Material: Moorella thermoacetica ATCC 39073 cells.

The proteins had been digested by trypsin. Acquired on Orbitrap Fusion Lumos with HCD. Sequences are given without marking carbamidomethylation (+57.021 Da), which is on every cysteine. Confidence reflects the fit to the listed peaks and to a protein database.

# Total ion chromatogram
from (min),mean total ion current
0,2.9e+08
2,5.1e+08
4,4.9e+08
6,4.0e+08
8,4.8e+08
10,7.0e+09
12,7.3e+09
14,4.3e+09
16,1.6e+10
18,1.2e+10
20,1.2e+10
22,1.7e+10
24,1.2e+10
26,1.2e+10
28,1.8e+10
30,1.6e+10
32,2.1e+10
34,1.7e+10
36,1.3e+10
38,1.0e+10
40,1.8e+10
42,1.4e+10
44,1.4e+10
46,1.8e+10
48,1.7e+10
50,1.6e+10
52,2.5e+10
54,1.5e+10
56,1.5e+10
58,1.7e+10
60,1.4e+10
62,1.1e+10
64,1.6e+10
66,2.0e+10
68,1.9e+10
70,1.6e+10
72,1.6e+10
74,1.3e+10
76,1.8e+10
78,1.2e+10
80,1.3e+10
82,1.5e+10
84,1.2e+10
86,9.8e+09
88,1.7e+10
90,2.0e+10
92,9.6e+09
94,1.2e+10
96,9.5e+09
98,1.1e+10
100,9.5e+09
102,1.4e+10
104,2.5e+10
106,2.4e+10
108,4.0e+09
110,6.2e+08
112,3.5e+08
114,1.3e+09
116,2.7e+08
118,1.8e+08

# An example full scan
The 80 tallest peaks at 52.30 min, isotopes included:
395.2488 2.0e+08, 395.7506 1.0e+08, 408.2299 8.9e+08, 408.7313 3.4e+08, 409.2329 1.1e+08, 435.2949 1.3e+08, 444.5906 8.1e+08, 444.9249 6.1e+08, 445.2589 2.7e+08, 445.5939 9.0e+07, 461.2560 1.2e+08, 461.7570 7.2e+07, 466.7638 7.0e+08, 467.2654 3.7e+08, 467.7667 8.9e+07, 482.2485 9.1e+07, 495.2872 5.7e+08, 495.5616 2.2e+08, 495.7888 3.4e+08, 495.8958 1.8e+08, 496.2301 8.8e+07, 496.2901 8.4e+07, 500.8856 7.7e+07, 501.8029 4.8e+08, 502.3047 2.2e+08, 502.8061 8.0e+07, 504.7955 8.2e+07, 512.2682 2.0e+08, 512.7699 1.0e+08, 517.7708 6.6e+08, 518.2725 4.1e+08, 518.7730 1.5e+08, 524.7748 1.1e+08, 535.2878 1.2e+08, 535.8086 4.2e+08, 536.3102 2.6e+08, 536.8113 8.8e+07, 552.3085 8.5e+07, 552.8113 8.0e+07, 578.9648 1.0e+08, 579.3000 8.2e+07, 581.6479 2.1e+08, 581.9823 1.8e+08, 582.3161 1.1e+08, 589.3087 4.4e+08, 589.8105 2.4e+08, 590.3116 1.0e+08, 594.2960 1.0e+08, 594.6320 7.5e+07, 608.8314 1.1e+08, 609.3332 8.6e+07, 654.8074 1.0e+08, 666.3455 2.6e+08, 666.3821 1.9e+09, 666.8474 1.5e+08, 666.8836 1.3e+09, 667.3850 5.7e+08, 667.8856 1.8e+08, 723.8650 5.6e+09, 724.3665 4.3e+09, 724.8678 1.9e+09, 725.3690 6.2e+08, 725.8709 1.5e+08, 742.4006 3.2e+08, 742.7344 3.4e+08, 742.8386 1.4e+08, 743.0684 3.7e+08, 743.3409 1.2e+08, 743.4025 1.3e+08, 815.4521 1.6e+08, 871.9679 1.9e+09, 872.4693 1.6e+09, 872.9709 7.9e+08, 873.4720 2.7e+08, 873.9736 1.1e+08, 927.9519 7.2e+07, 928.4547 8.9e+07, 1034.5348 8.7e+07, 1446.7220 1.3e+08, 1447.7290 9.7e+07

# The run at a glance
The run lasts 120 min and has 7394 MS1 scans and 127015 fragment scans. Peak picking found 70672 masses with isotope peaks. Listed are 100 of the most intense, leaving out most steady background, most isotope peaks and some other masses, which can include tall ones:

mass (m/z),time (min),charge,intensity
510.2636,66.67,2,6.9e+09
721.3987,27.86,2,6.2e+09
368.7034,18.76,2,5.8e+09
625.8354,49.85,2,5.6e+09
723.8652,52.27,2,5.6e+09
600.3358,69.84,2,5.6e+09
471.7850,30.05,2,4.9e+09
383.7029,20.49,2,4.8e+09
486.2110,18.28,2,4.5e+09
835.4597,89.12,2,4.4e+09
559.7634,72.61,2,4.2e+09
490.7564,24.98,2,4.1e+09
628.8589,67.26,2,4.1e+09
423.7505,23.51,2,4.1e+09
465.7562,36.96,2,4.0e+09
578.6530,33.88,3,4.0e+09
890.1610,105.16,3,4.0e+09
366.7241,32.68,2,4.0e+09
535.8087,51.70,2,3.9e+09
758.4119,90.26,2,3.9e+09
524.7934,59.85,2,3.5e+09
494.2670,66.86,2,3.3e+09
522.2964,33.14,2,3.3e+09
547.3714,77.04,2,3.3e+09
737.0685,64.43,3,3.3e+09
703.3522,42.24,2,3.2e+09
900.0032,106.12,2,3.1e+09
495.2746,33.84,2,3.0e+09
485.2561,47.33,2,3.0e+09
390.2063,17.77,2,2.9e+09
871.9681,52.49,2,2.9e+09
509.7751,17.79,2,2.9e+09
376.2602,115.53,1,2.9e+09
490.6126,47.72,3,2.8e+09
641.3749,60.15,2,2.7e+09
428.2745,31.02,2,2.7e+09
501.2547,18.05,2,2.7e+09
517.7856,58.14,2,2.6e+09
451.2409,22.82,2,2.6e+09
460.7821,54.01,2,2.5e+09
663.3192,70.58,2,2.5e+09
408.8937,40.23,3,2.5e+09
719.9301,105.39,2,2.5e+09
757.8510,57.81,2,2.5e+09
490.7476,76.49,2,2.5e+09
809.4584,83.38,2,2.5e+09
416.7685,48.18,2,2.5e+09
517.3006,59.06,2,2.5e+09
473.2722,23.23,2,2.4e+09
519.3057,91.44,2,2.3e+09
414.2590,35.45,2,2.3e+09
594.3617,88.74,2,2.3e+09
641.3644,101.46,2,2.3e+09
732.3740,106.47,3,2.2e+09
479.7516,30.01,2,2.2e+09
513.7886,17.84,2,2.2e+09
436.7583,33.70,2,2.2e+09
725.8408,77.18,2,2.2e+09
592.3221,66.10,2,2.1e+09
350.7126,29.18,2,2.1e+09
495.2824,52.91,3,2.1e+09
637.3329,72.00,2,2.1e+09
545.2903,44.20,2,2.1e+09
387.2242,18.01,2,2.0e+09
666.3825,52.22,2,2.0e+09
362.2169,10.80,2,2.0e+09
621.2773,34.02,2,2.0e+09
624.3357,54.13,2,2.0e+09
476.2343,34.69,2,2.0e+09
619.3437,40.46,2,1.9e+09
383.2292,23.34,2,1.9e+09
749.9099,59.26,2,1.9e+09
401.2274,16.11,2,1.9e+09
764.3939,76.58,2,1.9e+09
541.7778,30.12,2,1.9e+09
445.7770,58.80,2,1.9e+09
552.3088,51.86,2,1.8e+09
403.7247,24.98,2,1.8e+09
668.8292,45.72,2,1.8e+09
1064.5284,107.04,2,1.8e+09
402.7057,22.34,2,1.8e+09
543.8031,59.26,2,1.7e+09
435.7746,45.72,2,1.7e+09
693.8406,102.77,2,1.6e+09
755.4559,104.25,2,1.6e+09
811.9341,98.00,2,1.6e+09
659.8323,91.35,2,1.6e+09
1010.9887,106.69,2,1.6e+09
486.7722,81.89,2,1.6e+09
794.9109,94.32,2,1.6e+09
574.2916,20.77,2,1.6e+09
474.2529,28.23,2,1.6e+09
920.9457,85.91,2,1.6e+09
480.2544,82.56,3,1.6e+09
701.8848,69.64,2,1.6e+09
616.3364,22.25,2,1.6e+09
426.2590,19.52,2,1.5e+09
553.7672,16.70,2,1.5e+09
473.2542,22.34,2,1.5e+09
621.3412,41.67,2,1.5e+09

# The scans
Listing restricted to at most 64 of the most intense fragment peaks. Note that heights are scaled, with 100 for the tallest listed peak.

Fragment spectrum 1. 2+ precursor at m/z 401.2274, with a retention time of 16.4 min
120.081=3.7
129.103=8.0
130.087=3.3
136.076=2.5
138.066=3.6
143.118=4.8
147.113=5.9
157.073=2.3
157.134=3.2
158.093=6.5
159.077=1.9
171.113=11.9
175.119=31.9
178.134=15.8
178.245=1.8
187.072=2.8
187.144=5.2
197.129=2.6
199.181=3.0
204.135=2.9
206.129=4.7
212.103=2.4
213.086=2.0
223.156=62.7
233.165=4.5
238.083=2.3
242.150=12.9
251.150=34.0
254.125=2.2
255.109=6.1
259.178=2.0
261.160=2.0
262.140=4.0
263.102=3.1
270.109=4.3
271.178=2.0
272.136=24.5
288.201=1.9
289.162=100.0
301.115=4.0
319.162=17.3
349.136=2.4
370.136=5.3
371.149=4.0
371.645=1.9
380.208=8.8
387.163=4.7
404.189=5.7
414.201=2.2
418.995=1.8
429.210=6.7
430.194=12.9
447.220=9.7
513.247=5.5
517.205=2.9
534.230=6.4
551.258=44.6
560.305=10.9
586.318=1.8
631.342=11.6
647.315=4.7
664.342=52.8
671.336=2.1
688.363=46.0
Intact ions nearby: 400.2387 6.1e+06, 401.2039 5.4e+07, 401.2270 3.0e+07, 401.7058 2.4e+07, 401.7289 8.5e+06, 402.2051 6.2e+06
Peptide call: LGALQGDK
Probability: 99%
Marked peaks: y1 = 147.113; y2 = 262.140; y3 = 319.162; y4 = 447.220; y5 = 560.305; y6 = 631.342; y7 = 688.363; b2 = 171.113; b3 = 242.150; y1-H2O = 129.103; y1-NH3 = 130.087; y4-H2O = 429.210; y4-NH3 = 430.194; y7-NH3 = 671.336; a2 = 143.118; QGD internal = 301.115; LQGD internal = 414.201

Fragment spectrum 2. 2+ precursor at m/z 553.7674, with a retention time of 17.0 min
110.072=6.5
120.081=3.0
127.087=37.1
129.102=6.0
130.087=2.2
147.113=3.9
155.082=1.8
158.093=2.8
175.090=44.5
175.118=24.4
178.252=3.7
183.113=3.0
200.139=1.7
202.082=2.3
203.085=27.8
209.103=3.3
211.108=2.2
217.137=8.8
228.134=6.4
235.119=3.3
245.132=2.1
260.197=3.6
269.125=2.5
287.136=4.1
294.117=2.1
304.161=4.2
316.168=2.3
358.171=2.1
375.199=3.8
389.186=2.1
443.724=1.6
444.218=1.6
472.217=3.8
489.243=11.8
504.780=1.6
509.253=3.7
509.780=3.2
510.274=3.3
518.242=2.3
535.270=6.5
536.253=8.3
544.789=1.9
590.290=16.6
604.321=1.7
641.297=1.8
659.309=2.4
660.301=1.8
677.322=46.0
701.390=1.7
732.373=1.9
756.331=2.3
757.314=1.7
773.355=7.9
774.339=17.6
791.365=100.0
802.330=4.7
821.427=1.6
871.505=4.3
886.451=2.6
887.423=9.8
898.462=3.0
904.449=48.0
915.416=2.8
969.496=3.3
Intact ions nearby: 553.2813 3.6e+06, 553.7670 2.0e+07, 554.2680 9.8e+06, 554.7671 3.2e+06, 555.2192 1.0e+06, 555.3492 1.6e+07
Peptide call: AMINSTNAER
Probability: 99%
Marked peaks: y1 = 175.118; y2 = 304.161; y3 = 375.199; y4 = 489.243; y5 = 590.290; y6 = 677.322; y7 = 791.365; y8 = 904.449; b2 = 203.085; b3 = 316.168; y1-NH3 = 158.093; y2-NH3 = 287.136; y3-NH3 = 358.171; y4-NH3 = 472.217; y6-H2O = 659.309; y6-NH3 = 660.301; y7-H2O = 773.355; y7-NH3 = 774.339; y8-NH3 = 887.423; y8-H2O 2+ = 443.724; y8-NH3 2+ = 444.218; a2 = 175.090; IN-CO internal = 200.139; NS internal = 202.082; MI-CO internal = 217.137; IN internal = 228.134; MI internal = 245.132

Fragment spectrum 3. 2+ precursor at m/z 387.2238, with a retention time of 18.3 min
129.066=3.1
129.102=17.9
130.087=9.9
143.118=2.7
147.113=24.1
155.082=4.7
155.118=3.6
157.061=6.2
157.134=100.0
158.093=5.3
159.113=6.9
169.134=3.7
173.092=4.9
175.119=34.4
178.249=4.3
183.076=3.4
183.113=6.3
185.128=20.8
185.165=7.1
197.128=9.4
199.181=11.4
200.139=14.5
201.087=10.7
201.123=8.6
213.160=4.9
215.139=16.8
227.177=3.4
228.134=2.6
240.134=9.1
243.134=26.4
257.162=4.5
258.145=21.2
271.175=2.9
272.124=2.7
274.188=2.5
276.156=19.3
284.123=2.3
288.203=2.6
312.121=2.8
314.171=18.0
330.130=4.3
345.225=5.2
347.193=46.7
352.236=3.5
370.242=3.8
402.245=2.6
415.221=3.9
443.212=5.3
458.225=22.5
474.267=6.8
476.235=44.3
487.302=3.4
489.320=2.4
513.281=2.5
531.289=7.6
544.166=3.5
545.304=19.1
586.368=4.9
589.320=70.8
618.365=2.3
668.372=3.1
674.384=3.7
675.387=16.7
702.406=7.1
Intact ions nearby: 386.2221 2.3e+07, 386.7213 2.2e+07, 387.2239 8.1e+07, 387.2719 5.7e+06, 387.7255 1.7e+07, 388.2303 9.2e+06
Peptide call: ALIEAEK
Probability: 99%
Marked peaks: y1 = 147.113; y2 = 276.156; y3 = 347.193; y4 = 476.235; y5 = 589.320; y6 = 702.406; b2 = 185.128; y1-H2O = 129.102; y1-NH3 = 130.087; y2-H2O = 258.145; y4-H2O = 458.225; a2 = 157.134; EA-CO internal = 173.092; EA-H2O internal = 183.076; LI-CO internal = 199.181; EA internal = 201.087; IE-CO internal = 215.139; LI internal = 227.177; IE internal = 243.134; EAE-H2O internal = 312.121; IEA internal = 314.171; EAE internal = 330.130; IEAE internal = 443.212

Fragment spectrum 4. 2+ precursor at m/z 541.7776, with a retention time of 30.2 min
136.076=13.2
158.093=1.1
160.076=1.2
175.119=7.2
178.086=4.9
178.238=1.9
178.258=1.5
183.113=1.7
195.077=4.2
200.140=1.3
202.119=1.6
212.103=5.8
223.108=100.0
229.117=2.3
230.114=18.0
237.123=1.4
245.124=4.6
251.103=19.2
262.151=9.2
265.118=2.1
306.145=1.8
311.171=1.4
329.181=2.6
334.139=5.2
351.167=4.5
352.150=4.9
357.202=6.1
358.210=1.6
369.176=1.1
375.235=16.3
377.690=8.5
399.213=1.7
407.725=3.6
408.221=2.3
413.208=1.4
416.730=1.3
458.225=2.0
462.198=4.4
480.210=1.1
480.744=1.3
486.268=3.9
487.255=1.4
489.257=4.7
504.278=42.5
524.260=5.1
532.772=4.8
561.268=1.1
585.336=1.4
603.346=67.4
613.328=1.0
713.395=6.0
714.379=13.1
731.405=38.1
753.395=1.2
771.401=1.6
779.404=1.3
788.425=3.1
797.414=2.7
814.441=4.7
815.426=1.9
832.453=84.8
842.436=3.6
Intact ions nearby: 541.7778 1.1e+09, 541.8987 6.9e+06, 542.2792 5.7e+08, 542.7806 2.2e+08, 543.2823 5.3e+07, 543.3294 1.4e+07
Peptide call: SYTQVEISR
Probability: 99%
Marked peaks: y1 = 175.119; y2 = 262.151; y3 = 375.235; y4 = 504.278; y5 = 603.346; y6 = 731.405; y7 = 832.453; y7 2+ = 416.730; b2 = 251.103; b3 = 352.150; b4 = 480.210; y1-NH3 = 158.093; y2-NH3 = 245.124; y3-NH3 = 358.210; y4-H2O = 486.268; y4-NH3 = 487.255; y5-H2O = 585.336; y6-H2O = 713.395; y6-NH3 = 714.379; y6-H2O 2+ = 357.202; y7-H2O = 814.441; y7-NH3 = 815.426; y7-H2O 2+ = 407.725; y7-NH3 2+ = 408.221; y8-H2O 2+ = 489.257; b3-H2O = 334.139; b4-H2O = 462.198; b5-H2O = 561.268; a2 = 223.108; precursor-H2O 2+ = 532.772; TQ-CO internal = 202.119; TQ-H2O internal = 212.103; VE internal = 229.117; TQ internal = 230.114; YT-CO internal = 237.123; YT internal = 265.118; TQV-H2O internal = 311.171; TQV internal = 329.181; TQVE internal = 458.225; immonium Y = 136.076

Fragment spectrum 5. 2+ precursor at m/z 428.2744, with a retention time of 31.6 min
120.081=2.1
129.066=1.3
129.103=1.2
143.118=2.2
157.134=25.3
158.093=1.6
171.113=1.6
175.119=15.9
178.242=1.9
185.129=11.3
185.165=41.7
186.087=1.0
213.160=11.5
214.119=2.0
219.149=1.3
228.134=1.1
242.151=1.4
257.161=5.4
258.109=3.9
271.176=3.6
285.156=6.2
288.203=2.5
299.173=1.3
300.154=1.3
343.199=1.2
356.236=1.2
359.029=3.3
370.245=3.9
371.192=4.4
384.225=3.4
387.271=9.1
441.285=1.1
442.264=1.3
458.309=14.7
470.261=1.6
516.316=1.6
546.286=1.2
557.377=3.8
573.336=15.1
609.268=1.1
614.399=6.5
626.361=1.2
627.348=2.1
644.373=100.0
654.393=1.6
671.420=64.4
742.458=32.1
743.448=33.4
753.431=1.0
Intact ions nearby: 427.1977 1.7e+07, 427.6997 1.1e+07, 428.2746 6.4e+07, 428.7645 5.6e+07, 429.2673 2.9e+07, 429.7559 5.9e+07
Peptide call: LAGGVAVIR
Probability: 99%
Marked peaks: y1 = 175.119; y2 = 288.203; y3 = 387.271; y4 = 458.309; y5 = 557.377; y6 = 614.399; y7 = 671.420; y8 = 742.458; b2 = 185.129; b3 = 242.151; b4 = 299.173; y1-NH3 = 158.093; y2-NH3 = 271.176; y3-NH3 = 370.245; y4-NH3 = 441.285; y7-NH3 = 654.393; a2 = 157.134; AG internal = 129.066; VA-CO internal = 143.118; VA internal = 171.113; VI-CO internal = 185.165; AGG internal = 186.087; VI internal = 213.160; GGV internal = 214.119; GVA internal = 228.134; AGGV internal = 285.156

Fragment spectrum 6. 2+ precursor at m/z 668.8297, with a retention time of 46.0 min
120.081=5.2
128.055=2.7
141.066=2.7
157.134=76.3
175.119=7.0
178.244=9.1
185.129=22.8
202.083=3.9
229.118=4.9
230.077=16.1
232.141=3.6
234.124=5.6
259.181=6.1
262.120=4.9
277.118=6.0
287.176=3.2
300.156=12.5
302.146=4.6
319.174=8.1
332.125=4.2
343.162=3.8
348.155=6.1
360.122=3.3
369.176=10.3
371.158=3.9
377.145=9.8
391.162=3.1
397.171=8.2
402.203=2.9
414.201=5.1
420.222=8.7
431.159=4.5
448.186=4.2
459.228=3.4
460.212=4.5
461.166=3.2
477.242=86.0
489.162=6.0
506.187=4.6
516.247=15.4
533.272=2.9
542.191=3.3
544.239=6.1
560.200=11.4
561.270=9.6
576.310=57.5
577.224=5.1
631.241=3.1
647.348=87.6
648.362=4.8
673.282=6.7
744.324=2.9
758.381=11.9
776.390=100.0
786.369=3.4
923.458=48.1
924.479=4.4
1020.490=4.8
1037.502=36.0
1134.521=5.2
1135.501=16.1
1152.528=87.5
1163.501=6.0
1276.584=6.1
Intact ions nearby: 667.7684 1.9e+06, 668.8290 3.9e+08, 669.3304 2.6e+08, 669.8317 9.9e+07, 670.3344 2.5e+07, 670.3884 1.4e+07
Peptide call: AIDNFEAVGTSGR
Probability: 99%
Marked peaks: y1 = 175.119; y2 = 232.141; y3 = 319.174; y4 = 420.222; y5 = 477.242; y6 = 576.310; y7 = 647.348; y8 = 776.390; y9 = 923.458; y10 = 1037.502; y11 = 1152.528; b2 = 185.129; b3 = 300.156; b4 = 414.201; b5 = 561.270; y3-NH3 = 302.146; y5-H2O = 459.228; y5-NH3 = 460.212; y8-H2O = 758.381; y11-H2O = 1134.521; y11-NH3 = 1135.501; b4-NH3 = 397.171; b5-NH3 = 544.239; b6-NH3 = 673.282; b7-NH3 = 744.324; a2 = 157.134; a5 = 533.272; DN-CO internal = 202.083; ID internal = 229.118; DN internal = 230.077; NF-CO internal = 234.124; NF internal = 262.120; FE internal = 277.118; IDN internal = 343.162; FEA internal = 348.155; DNF internal = 377.145; NFE internal = 391.162; DNFE internal = 506.187; immonium F = 120.081

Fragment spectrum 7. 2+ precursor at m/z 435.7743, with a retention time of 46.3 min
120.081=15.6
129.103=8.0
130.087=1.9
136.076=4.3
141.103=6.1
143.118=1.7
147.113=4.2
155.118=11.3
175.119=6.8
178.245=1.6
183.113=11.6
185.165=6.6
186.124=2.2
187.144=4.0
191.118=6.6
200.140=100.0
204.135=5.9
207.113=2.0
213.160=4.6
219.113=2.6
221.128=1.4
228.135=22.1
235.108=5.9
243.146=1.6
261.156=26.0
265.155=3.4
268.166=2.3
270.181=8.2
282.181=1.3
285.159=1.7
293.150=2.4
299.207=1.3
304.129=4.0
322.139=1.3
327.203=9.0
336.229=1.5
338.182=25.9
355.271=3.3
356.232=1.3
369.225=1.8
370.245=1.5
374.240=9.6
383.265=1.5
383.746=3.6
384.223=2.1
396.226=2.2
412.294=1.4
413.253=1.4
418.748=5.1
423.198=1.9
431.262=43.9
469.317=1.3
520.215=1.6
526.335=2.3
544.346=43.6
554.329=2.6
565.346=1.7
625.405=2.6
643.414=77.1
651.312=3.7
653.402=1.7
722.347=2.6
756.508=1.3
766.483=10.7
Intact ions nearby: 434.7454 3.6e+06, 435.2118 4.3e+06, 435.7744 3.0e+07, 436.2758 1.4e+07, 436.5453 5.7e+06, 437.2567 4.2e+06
Peptide call: NIVIGLGGK
Probability: 99%
Marked peaks: y1 = 147.113; y2 = 204.135; y3 = 261.156; y4 = 374.240; y5 = 431.262; y6 = 544.346; y7 = 643.414; b2 = 228.135; b3 = 327.203; y1-H2O = 129.103; y1-NH3 = 130.087; y2-H2O = 186.124; y3-H2O = 243.146; y4-H2O = 356.232; a2 = 200.140; a3 = 299.207; IV-CO internal = 185.165; IV internal = 213.160; VIG internal = 270.181; IVIG internal = 383.265

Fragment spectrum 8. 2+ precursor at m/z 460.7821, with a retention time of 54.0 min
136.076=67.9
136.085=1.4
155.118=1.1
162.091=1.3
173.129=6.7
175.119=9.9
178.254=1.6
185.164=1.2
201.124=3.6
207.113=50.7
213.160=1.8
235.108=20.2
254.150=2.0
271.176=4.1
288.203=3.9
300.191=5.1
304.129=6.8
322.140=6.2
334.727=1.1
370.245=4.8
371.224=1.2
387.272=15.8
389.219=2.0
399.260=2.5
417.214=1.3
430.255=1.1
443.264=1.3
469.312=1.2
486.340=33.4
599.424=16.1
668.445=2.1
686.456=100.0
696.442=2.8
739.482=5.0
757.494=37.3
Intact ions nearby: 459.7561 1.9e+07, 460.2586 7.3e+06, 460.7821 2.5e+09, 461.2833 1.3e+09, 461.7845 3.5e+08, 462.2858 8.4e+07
Peptide call: YASLVVLR
Probability: 99%
Marked peaks: y1 = 175.119; y2 = 288.203; y3 = 387.272; y4 = 486.340; y5 = 599.424; y6 = 686.456; y7 = 757.494; b2 = 235.108; b3 = 322.140; y2-NH3 = 271.176; y3-NH3 = 370.245; y4-NH3 = 469.312; y6-H2O = 668.445; y6-H2O 2+ = 334.727; y7-H2O = 739.482; b3-H2O = 304.129; b4-H2O = 417.214; a2 = 207.113; SL-CO internal = 173.129; LV-CO internal = 185.164; SL internal = 201.124; LV internal = 213.160; SLV internal = 300.191; SLVV internal = 399.260; immonium Y = 136.076

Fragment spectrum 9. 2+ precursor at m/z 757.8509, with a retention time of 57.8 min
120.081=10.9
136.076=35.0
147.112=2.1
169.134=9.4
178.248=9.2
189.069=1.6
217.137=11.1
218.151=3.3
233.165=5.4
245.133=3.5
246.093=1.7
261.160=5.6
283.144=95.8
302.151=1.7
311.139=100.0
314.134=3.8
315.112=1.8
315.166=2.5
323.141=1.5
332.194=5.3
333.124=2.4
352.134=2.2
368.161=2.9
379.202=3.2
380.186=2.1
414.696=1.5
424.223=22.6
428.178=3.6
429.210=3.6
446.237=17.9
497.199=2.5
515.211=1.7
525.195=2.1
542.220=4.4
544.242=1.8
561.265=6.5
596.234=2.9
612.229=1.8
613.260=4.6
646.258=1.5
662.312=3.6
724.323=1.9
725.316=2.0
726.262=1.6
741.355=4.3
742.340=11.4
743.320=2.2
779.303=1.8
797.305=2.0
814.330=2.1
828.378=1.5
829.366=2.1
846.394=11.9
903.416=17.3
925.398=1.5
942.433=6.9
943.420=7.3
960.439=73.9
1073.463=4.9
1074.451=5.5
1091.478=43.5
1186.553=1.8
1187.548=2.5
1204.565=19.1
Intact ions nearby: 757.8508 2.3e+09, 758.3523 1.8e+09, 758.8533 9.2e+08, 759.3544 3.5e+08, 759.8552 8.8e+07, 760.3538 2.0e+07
Peptide call: YFLMGGSPTDNNAK
Probability: 99%
Marked peaks: y1 = 147.112; y2 = 218.151; y3 = 332.194; y4 = 446.237; y5 = 561.265; y6 = 662.312; y7 2+ = 380.186; y8 = 846.394; y9 = 903.416; y10 = 960.439; y11 = 1091.478; y12 = 1204.565; b2 = 311.139; b3 = 424.223; y3-NH3 = 315.166; y4-NH3 = 429.210; y5-NH3 = 544.242; y7-H2O = 741.355; y7-NH3 = 742.340; y8-H2O = 828.378; y8-NH3 = 829.366; y8-H2O 2+ = 414.696; y10-H2O = 942.433; y10-NH3 = 943.420; y11-H2O = 1073.463; y11-NH3 = 1074.451; y12-H2O = 1186.553; y12-NH3 = 1187.548; a2 = 283.144; MG internal = 189.069; LM-CO internal = 217.137; FL-CO internal = 233.165; LM internal = 245.133; MGG internal = 246.093; FL internal = 261.160; LMG internal = 302.151; PTD internal = 314.134; MGGS internal = 333.124; PTDN internal = 428.178; PTDNN internal = 542.220; PTDNNA internal = 613.260; immonium F = 120.081; immonium Y = 136.076

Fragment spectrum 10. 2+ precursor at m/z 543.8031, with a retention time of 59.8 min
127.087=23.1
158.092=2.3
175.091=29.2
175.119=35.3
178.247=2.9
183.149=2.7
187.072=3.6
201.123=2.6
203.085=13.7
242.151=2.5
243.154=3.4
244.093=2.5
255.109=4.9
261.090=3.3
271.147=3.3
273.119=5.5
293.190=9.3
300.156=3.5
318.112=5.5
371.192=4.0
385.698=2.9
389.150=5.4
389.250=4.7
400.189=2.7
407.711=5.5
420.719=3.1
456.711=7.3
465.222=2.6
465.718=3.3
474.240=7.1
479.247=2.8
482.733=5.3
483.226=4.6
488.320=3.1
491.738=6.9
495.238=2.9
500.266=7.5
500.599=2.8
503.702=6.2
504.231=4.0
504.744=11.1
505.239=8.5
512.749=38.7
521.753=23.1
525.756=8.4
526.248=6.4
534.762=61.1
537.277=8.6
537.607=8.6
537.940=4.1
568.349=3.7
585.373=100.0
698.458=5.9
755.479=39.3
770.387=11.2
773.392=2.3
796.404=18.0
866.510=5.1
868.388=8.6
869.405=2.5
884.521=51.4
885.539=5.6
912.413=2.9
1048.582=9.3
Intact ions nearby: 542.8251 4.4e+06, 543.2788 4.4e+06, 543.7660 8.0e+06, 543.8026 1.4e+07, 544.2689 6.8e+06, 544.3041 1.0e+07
Peptide call: AMEGLPVTIR
Probability: 99%
Marked peaks: y1 = 175.119; y3 = 389.250; y4 = 488.320; y5 = 585.373; y5 2+ = 293.190; y6 = 698.458; y7 = 755.479; y8 = 884.521; b2 = 203.085; b4 = 389.150; y1-NH3 = 158.092; y5-NH3 = 568.349; y8-H2O = 866.510; a2 = 175.091; EG internal = 187.072; VT internal = 201.123; ME internal = 261.090; EGL internal = 300.156; MEG internal = 318.112

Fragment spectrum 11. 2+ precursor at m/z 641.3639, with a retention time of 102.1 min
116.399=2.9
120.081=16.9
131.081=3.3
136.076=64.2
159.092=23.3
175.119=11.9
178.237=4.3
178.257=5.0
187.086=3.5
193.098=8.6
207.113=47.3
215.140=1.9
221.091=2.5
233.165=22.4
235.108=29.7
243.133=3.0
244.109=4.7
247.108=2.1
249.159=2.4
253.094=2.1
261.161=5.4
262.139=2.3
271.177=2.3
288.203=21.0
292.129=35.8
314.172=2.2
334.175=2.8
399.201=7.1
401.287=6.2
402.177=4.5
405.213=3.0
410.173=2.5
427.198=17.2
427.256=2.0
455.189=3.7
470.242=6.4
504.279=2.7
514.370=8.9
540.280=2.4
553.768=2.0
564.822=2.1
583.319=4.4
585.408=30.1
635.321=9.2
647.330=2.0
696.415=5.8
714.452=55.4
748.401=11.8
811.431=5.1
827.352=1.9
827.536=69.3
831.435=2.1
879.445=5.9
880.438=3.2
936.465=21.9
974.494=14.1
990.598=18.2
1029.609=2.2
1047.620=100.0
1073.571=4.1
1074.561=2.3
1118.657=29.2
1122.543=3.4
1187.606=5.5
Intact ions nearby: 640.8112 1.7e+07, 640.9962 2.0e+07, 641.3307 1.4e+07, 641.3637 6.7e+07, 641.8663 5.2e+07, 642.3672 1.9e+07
Peptide call: YAGYLEALLIR
Probability: 99%
Marked peaks: y1 = 175.119; y2 = 288.203; y3 = 401.287; y4 = 514.370; y5 = 585.408; y6 = 714.452; y7 = 827.536; y8 = 990.598; y9 = 1047.620; y10 = 1118.657; b2 = 235.108; b3 = 292.129; b4 = 455.189; y2-NH3 = 271.177; y9-H2O = 1029.609; a2 = 207.113; a4 = 427.198; GY-CO internal = 193.098; LE-CO internal = 215.140; GY internal = 221.091; LE internal = 243.133; LEA internal = 314.172; GYL internal = 334.175; AGYL internal = 405.213; LEAL internal = 427.256; immonium Y = 136.076
Likely co-fragmented peptide: FLTSDGINVYDLLAHDK, charge 3, m/z 641.00; its peaks: b2 = 261.161; y2 = 262.139; y3 = 399.201; y5 = 583.319; y7 = 811.431; y8 = 974.494; y10 = 1187.606

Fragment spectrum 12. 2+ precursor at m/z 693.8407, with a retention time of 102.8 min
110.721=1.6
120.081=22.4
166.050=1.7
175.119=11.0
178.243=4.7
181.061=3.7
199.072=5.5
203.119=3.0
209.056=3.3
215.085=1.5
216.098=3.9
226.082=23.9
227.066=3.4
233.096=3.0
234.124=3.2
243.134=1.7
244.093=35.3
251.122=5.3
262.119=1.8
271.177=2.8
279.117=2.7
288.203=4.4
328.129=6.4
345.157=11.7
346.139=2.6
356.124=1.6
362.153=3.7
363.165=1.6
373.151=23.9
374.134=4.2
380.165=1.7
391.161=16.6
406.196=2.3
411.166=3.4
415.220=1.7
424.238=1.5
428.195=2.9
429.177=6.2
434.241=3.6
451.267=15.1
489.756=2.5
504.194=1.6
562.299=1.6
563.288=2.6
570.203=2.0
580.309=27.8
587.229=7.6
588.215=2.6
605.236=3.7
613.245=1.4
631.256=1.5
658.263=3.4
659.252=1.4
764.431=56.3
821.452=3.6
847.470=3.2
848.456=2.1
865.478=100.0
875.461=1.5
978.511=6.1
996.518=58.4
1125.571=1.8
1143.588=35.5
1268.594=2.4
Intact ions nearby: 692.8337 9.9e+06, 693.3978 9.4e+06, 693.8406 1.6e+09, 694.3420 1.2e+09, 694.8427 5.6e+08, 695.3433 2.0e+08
Peptide call: ENFMTAIEYLR
Probability: 99%
Marked peaks: y1 = 175.119; y2 = 288.203; y3 = 451.267; y4 = 580.309; y6 = 764.431; y7 = 865.478; y8 = 996.518; y9 = 1143.588; b2 = 244.093; b3 = 391.161; y2-NH3 = 271.177; y3-NH3 = 434.241; y4-H2O = 562.299; y4-NH3 = 563.288; y7-H2O = 847.470; y7-NH3 = 848.456; y7-H2O 2+ = 424.238; y8-H2O = 978.511; y8-H2O 2+ = 489.756; y9-H2O = 1125.571; b2-H2O = 226.082; b2-NH3 = 227.066; b3-H2O = 373.151; b3-NH3 = 374.134; b4-H2O = 504.194; b5-H2O = 605.236; a2 = 216.098; a3 = 363.165; MT-H2O internal = 215.085; MT internal = 233.096; NF-CO internal = 234.124; IE internal = 243.134; FM-CO internal = 251.122; NF internal = 262.119; FM internal = 279.117; FMT-H2O internal = 362.153; FMT internal = 380.165; IEY internal = 406.196; TAIE internal = 415.220; immonium F = 120.081

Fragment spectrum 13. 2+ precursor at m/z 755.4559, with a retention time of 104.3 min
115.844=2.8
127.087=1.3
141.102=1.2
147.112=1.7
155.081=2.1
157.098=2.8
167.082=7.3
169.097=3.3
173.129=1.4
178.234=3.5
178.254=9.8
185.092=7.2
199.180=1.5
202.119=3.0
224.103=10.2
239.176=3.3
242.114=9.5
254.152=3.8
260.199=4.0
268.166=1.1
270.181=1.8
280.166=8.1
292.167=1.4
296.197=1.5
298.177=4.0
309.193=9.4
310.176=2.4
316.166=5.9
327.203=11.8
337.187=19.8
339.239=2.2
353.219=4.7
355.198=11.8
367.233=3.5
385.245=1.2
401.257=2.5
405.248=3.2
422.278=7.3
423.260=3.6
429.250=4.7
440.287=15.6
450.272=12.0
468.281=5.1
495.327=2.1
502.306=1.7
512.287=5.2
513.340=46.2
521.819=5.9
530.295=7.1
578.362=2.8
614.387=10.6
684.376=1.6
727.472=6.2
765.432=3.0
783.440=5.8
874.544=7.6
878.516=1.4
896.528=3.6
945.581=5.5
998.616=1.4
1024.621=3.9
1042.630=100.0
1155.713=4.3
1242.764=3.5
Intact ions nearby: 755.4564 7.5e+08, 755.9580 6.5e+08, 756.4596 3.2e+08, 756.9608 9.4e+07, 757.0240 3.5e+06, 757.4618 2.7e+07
Peptide call: IGPSLPAFLTPGVLK
Probability: 99%
Marked peaks: y1 = 147.112; y2 = 260.199; y5 = 513.340; y6 = 614.387; y7 = 727.472; y8 = 874.544; y9 = 945.581; y10 = 1042.630; y10 2+ = 521.819; y11 = 1155.713; y11 2+ = 578.362; y12 = 1242.764; b3 = 268.166; b4 = 355.198; b5 = 468.281; b8 = 783.440; b9 = 896.528; y10-H2O = 1024.621; b4-H2O = 337.187; b5-H2O = 450.272; b8-H2O = 765.432; b9-H2O = 878.516; a4 = 327.203; a5 = 440.287; GP-CO internal = 127.087; PA-CO internal = 141.102; GP internal = 155.081; GV internal = 157.098; PS-H2O internal = 167.082; PA internal = 169.097; PS internal = 185.092; GPS-H2O internal = 224.103; GPS internal = 242.114; PGV internal = 254.152; GVL internal = 270.181; PSL-H2O internal = 280.166; PSL internal = 298.177; PAF internal = 316.166; PGVL internal = 367.233; LPAF internal = 429.250; PAFLT internal = 530.295

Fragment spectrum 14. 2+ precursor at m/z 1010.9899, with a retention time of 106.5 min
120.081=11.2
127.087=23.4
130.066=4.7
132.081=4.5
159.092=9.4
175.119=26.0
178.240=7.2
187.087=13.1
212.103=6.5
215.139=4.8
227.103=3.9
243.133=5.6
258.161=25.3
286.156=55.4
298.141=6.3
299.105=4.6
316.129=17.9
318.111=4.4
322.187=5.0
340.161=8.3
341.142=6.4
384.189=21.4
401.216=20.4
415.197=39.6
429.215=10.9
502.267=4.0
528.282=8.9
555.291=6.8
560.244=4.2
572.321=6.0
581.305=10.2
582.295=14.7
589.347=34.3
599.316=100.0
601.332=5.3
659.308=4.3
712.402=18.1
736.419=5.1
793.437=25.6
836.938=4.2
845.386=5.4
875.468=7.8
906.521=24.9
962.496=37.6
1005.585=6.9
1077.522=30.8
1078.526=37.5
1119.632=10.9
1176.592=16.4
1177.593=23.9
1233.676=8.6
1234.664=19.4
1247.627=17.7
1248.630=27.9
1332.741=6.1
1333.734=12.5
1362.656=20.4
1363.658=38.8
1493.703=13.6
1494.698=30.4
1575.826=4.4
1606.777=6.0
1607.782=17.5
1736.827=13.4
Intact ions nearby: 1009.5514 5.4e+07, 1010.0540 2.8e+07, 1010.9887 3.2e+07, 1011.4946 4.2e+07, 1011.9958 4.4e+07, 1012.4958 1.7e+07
Peptide call: VWELMDAVDSYIPTPER
Probability: 99%
Marked peaks: y1 = 175.119; y3 = 401.216; y4 = 502.267; y5 = 599.316; y6 = 712.402; y7 = 875.468; y8 = 962.496; y9 = 1077.522; y10 = 1176.592; y11 = 1247.627; y12 = 1362.656; y13 = 1493.703; y14 = 1606.777; b2 = 286.156; b3 = 415.197; b4 = 528.282; b7 = 845.386; y3-NH3 = 384.189; y5-H2O = 581.305; y5-NH3 = 582.295; a2 = 258.161; EL-CO internal = 215.139; PE internal = 227.103; EL internal = 243.133; WE internal = 316.129; MDA internal = 318.111; WEL internal = 429.215; immonium W = 159.092; y9 isotope = 1078.526; y10 isotope = 1177.593
Likely co-fragmented peptide: SDFPNQVNNVLGFPGIFR, charge 2, m/z 1011.02; its peaks: y2 = 322.187; y5 = 589.347; y6 = 736.419; y7 = 793.437; y8 = 906.521; y9 = 1005.585; y10 = 1119.632; y11 = 1233.676; y12 = 1332.741

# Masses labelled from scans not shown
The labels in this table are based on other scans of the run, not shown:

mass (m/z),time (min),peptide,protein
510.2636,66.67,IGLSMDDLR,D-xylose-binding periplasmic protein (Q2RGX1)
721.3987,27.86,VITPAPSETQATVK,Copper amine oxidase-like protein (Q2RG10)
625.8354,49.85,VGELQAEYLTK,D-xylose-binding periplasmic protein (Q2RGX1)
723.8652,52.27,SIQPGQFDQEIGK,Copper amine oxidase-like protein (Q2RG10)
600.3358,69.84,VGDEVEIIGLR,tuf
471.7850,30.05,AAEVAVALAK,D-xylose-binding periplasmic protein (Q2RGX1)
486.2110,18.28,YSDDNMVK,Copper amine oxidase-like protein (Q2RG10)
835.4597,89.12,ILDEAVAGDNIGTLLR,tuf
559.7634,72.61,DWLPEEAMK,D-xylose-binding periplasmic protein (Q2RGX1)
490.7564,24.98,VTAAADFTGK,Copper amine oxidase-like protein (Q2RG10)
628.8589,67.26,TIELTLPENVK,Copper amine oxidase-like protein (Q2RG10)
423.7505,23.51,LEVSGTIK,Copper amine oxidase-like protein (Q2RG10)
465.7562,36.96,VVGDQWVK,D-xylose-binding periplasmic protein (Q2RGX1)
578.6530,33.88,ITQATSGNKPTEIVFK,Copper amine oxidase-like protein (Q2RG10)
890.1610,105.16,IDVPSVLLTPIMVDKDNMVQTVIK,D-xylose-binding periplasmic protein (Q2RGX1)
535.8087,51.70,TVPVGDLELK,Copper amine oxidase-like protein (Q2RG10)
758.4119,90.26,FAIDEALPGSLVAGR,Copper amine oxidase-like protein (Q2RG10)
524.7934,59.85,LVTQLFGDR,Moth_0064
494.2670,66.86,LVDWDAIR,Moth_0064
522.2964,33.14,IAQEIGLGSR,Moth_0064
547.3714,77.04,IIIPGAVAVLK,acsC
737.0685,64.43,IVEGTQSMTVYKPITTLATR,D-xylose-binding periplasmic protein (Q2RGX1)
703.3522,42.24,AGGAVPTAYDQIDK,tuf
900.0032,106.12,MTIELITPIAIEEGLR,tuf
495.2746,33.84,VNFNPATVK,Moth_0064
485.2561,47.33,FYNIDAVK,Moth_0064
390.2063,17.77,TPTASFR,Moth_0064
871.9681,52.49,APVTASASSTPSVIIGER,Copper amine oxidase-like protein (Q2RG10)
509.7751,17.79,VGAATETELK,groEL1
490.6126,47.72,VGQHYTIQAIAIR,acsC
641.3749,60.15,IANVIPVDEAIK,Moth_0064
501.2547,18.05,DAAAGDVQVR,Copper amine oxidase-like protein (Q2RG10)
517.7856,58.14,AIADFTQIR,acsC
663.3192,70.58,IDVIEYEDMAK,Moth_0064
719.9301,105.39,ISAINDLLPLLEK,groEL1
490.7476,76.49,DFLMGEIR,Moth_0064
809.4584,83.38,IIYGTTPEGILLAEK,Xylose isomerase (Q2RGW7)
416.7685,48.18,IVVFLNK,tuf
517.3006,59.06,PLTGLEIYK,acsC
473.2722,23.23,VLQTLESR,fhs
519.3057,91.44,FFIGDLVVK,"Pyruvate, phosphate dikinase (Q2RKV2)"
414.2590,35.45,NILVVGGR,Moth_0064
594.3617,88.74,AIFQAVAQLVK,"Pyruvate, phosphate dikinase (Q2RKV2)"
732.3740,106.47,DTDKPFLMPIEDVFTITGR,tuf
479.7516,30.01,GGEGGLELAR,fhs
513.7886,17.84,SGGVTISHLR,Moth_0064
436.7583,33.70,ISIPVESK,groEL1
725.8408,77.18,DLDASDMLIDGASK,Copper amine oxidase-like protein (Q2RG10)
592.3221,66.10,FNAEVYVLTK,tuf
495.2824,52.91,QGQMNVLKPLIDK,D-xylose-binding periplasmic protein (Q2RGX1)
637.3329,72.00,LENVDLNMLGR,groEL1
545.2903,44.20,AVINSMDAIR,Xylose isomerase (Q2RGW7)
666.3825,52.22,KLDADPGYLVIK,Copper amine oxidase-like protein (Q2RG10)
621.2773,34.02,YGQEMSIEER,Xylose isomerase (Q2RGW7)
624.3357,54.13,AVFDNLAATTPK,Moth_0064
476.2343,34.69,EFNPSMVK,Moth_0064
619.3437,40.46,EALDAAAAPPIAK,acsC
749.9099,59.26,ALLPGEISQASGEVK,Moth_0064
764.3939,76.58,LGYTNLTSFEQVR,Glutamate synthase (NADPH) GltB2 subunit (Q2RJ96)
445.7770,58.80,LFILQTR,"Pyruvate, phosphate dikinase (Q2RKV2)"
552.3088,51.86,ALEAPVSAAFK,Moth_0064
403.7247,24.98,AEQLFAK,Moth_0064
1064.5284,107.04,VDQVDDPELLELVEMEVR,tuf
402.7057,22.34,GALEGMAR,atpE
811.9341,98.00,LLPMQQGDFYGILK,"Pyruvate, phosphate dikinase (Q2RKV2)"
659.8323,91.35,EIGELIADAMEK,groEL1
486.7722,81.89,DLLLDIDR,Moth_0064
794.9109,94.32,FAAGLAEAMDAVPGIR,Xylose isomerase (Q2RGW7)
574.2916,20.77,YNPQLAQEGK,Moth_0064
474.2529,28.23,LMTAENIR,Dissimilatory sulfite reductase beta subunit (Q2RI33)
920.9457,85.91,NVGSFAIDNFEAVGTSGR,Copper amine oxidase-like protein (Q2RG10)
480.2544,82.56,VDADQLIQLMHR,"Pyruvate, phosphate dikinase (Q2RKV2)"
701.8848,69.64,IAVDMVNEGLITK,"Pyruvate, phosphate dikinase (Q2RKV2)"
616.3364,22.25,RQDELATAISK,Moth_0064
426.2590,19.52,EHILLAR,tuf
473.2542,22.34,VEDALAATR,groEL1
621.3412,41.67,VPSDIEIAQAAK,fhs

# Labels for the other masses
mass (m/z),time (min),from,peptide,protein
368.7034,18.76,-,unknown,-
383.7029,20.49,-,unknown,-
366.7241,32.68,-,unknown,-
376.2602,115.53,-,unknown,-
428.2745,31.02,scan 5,LAGGVAVIR,groEL1
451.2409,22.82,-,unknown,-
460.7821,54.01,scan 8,YASLVVLR,acsC
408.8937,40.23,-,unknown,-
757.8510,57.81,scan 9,YFLMGGSPTDNNAK,D-xylose-binding periplasmic protein (Q2RGX1)
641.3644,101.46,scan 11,YAGYLEALLIR,Xylose isomerase (Q2RGW7)
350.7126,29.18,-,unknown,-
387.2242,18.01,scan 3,ALIEAEK,Moth_0064
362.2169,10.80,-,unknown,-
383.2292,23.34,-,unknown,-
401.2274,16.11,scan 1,LGALQGDK,acsD
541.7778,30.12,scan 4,SYTQVEISR,Phosphate propanoyltransferase (Q2RJ94)
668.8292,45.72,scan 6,AIDNFEAVGTSGR,Copper amine oxidase-like protein (Q2RG10)
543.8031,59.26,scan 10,AMEGLPVTIR,"Pyruvate, phosphate dikinase (Q2RKV2)"
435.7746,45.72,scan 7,NIVIGLGGK,fhs
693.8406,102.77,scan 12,ENFMTAIEYLR,Glutamate synthase (NADPH) GltB2 subunit (Q2RJ96)
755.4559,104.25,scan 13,IGPSLPAFLTPGVLK,hcp
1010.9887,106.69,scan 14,VWELMDAVDSYIPTPER,tuf
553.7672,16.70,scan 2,AMINSTNAER,acsE

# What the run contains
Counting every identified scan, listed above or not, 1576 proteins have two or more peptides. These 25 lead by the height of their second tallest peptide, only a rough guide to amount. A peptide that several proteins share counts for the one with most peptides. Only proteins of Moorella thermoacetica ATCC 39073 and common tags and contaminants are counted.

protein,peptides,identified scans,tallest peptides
"Copper amine oxidase-like protein (Moth_2343, Q2RG10)",161,1080,6.2e+09 5.6e+09 4.5e+09
"D-xylose-binding periplasmic protein (Moth_2022, Q2RGX1)",77,405,6.9e+09 5.6e+09 4.9e+09
"Elongation factor Tu (tuf, Q2RFP5)",92,476,5.6e+09 4.4e+09 3.2e+09
"Pyruvate:ferredoxin oxidoreductase (Moth_0064, Q2RMD6)",219,833,3.5e+09 3.3e+09 3.3e+09
"Corrinoid/iron-sulfur protein large subunit (acsC, Q07340)",93,395,3.3e+09 2.8e+09 2.6e+09
"Chaperonin GroEL 1 (groEL1, Q2RL13)",90,577,2.9e+09 2.7e+09 2.5e+09
"Pyruvate, phosphate dikinase (Moth_0607, Q2RKV2)",149,664,2.3e+09 2.3e+09 1.9e+09
"Xylose isomerase (Moth_2026, Q2RGW7)",66,259,2.5e+09 2.3e+09 2.1e+09
"Formate--tetrahydrofolate ligase (fhs, Q2RM91)",75,459,2.4e+09 2.2e+09 1.7e+09
"Glutamate synthase (NADPH) GltB2 subunit (Moth_1179, Q2RJ96)",87,374,1.9e+09 1.6e+09 1.5e+09
"Hydroxylamine reductase (hcp, Q2RM63)",67,209,1.6e+09 1.5e+09 1.3e+09
"5-methyltetrahydrofolate:corrinoid/iron-sulfur protein co-methyltransferase (acsE, Q46389)",34,114,1.5e+09 1.5e+09 1.2e+09
"Corrinoid/iron-sulfur protein small subunit (acsD, Q07341)",34,123,1.9e+09 1.3e+09 5.2e+08
"Ketol-acid reductoisomerase (NADP(+)) (ilvC, Q2RIS6)",51,193,1.2e+09 1.2e+09 7.7e+08
"Phosphate propanoyltransferase (Moth_1181, Q2RJ94)",34,92,1.9e+09 1.2e+09 1.0e+09
"Carbon starvation protein CstA (Moth_1963, Q2RH28)",26,90,1.2e+09 1.2e+09 1.0e+09
Carbon monoxide dehydrogenase/acetyl-CoA synthase subunit alpha (P27988),109,377,1.3e+09 1.1e+09 9.6e+08
"Bifunctional protein FolD (folD, Q2RIB4)",55,168,1.1e+09 9.4e+08 9.1e+08
Carbon monoxide dehydrogenase/acetyl-CoA synthase subunit beta (P27989),69,196,1.1e+09 9.2e+08 8.1e+08
"Dissimilatory sulfite reductase beta subunit (Moth_1600, Q2RI33)",40,106,1.6e+09 9.1e+08 7.7e+08
"Major facilitator superfamily MFS_1 (Moth_2413, Q2RFU4)",28,55,1.2e+09 8.9e+08 8.4e+08
"Dissimilatory sulfite reductase alpha subunit (Moth_1601, Q2RI32)",53,178,1.4e+09 8.5e+08 5.9e+08
"Iron-containing alcohol dehydrogenase (Moth_1911, Q2RH78)",44,135,9.2e+08 7.9e+08 6.8e+08
"DoxX (Moth_0024, Q2RMH5)",13,34,7.9e+08 7.5e+08 5.0e+08
"Rubrerythrin (Moth_1879, Q2RHB0)",19,85,1.0e+09 7.3e+08 7.2e+08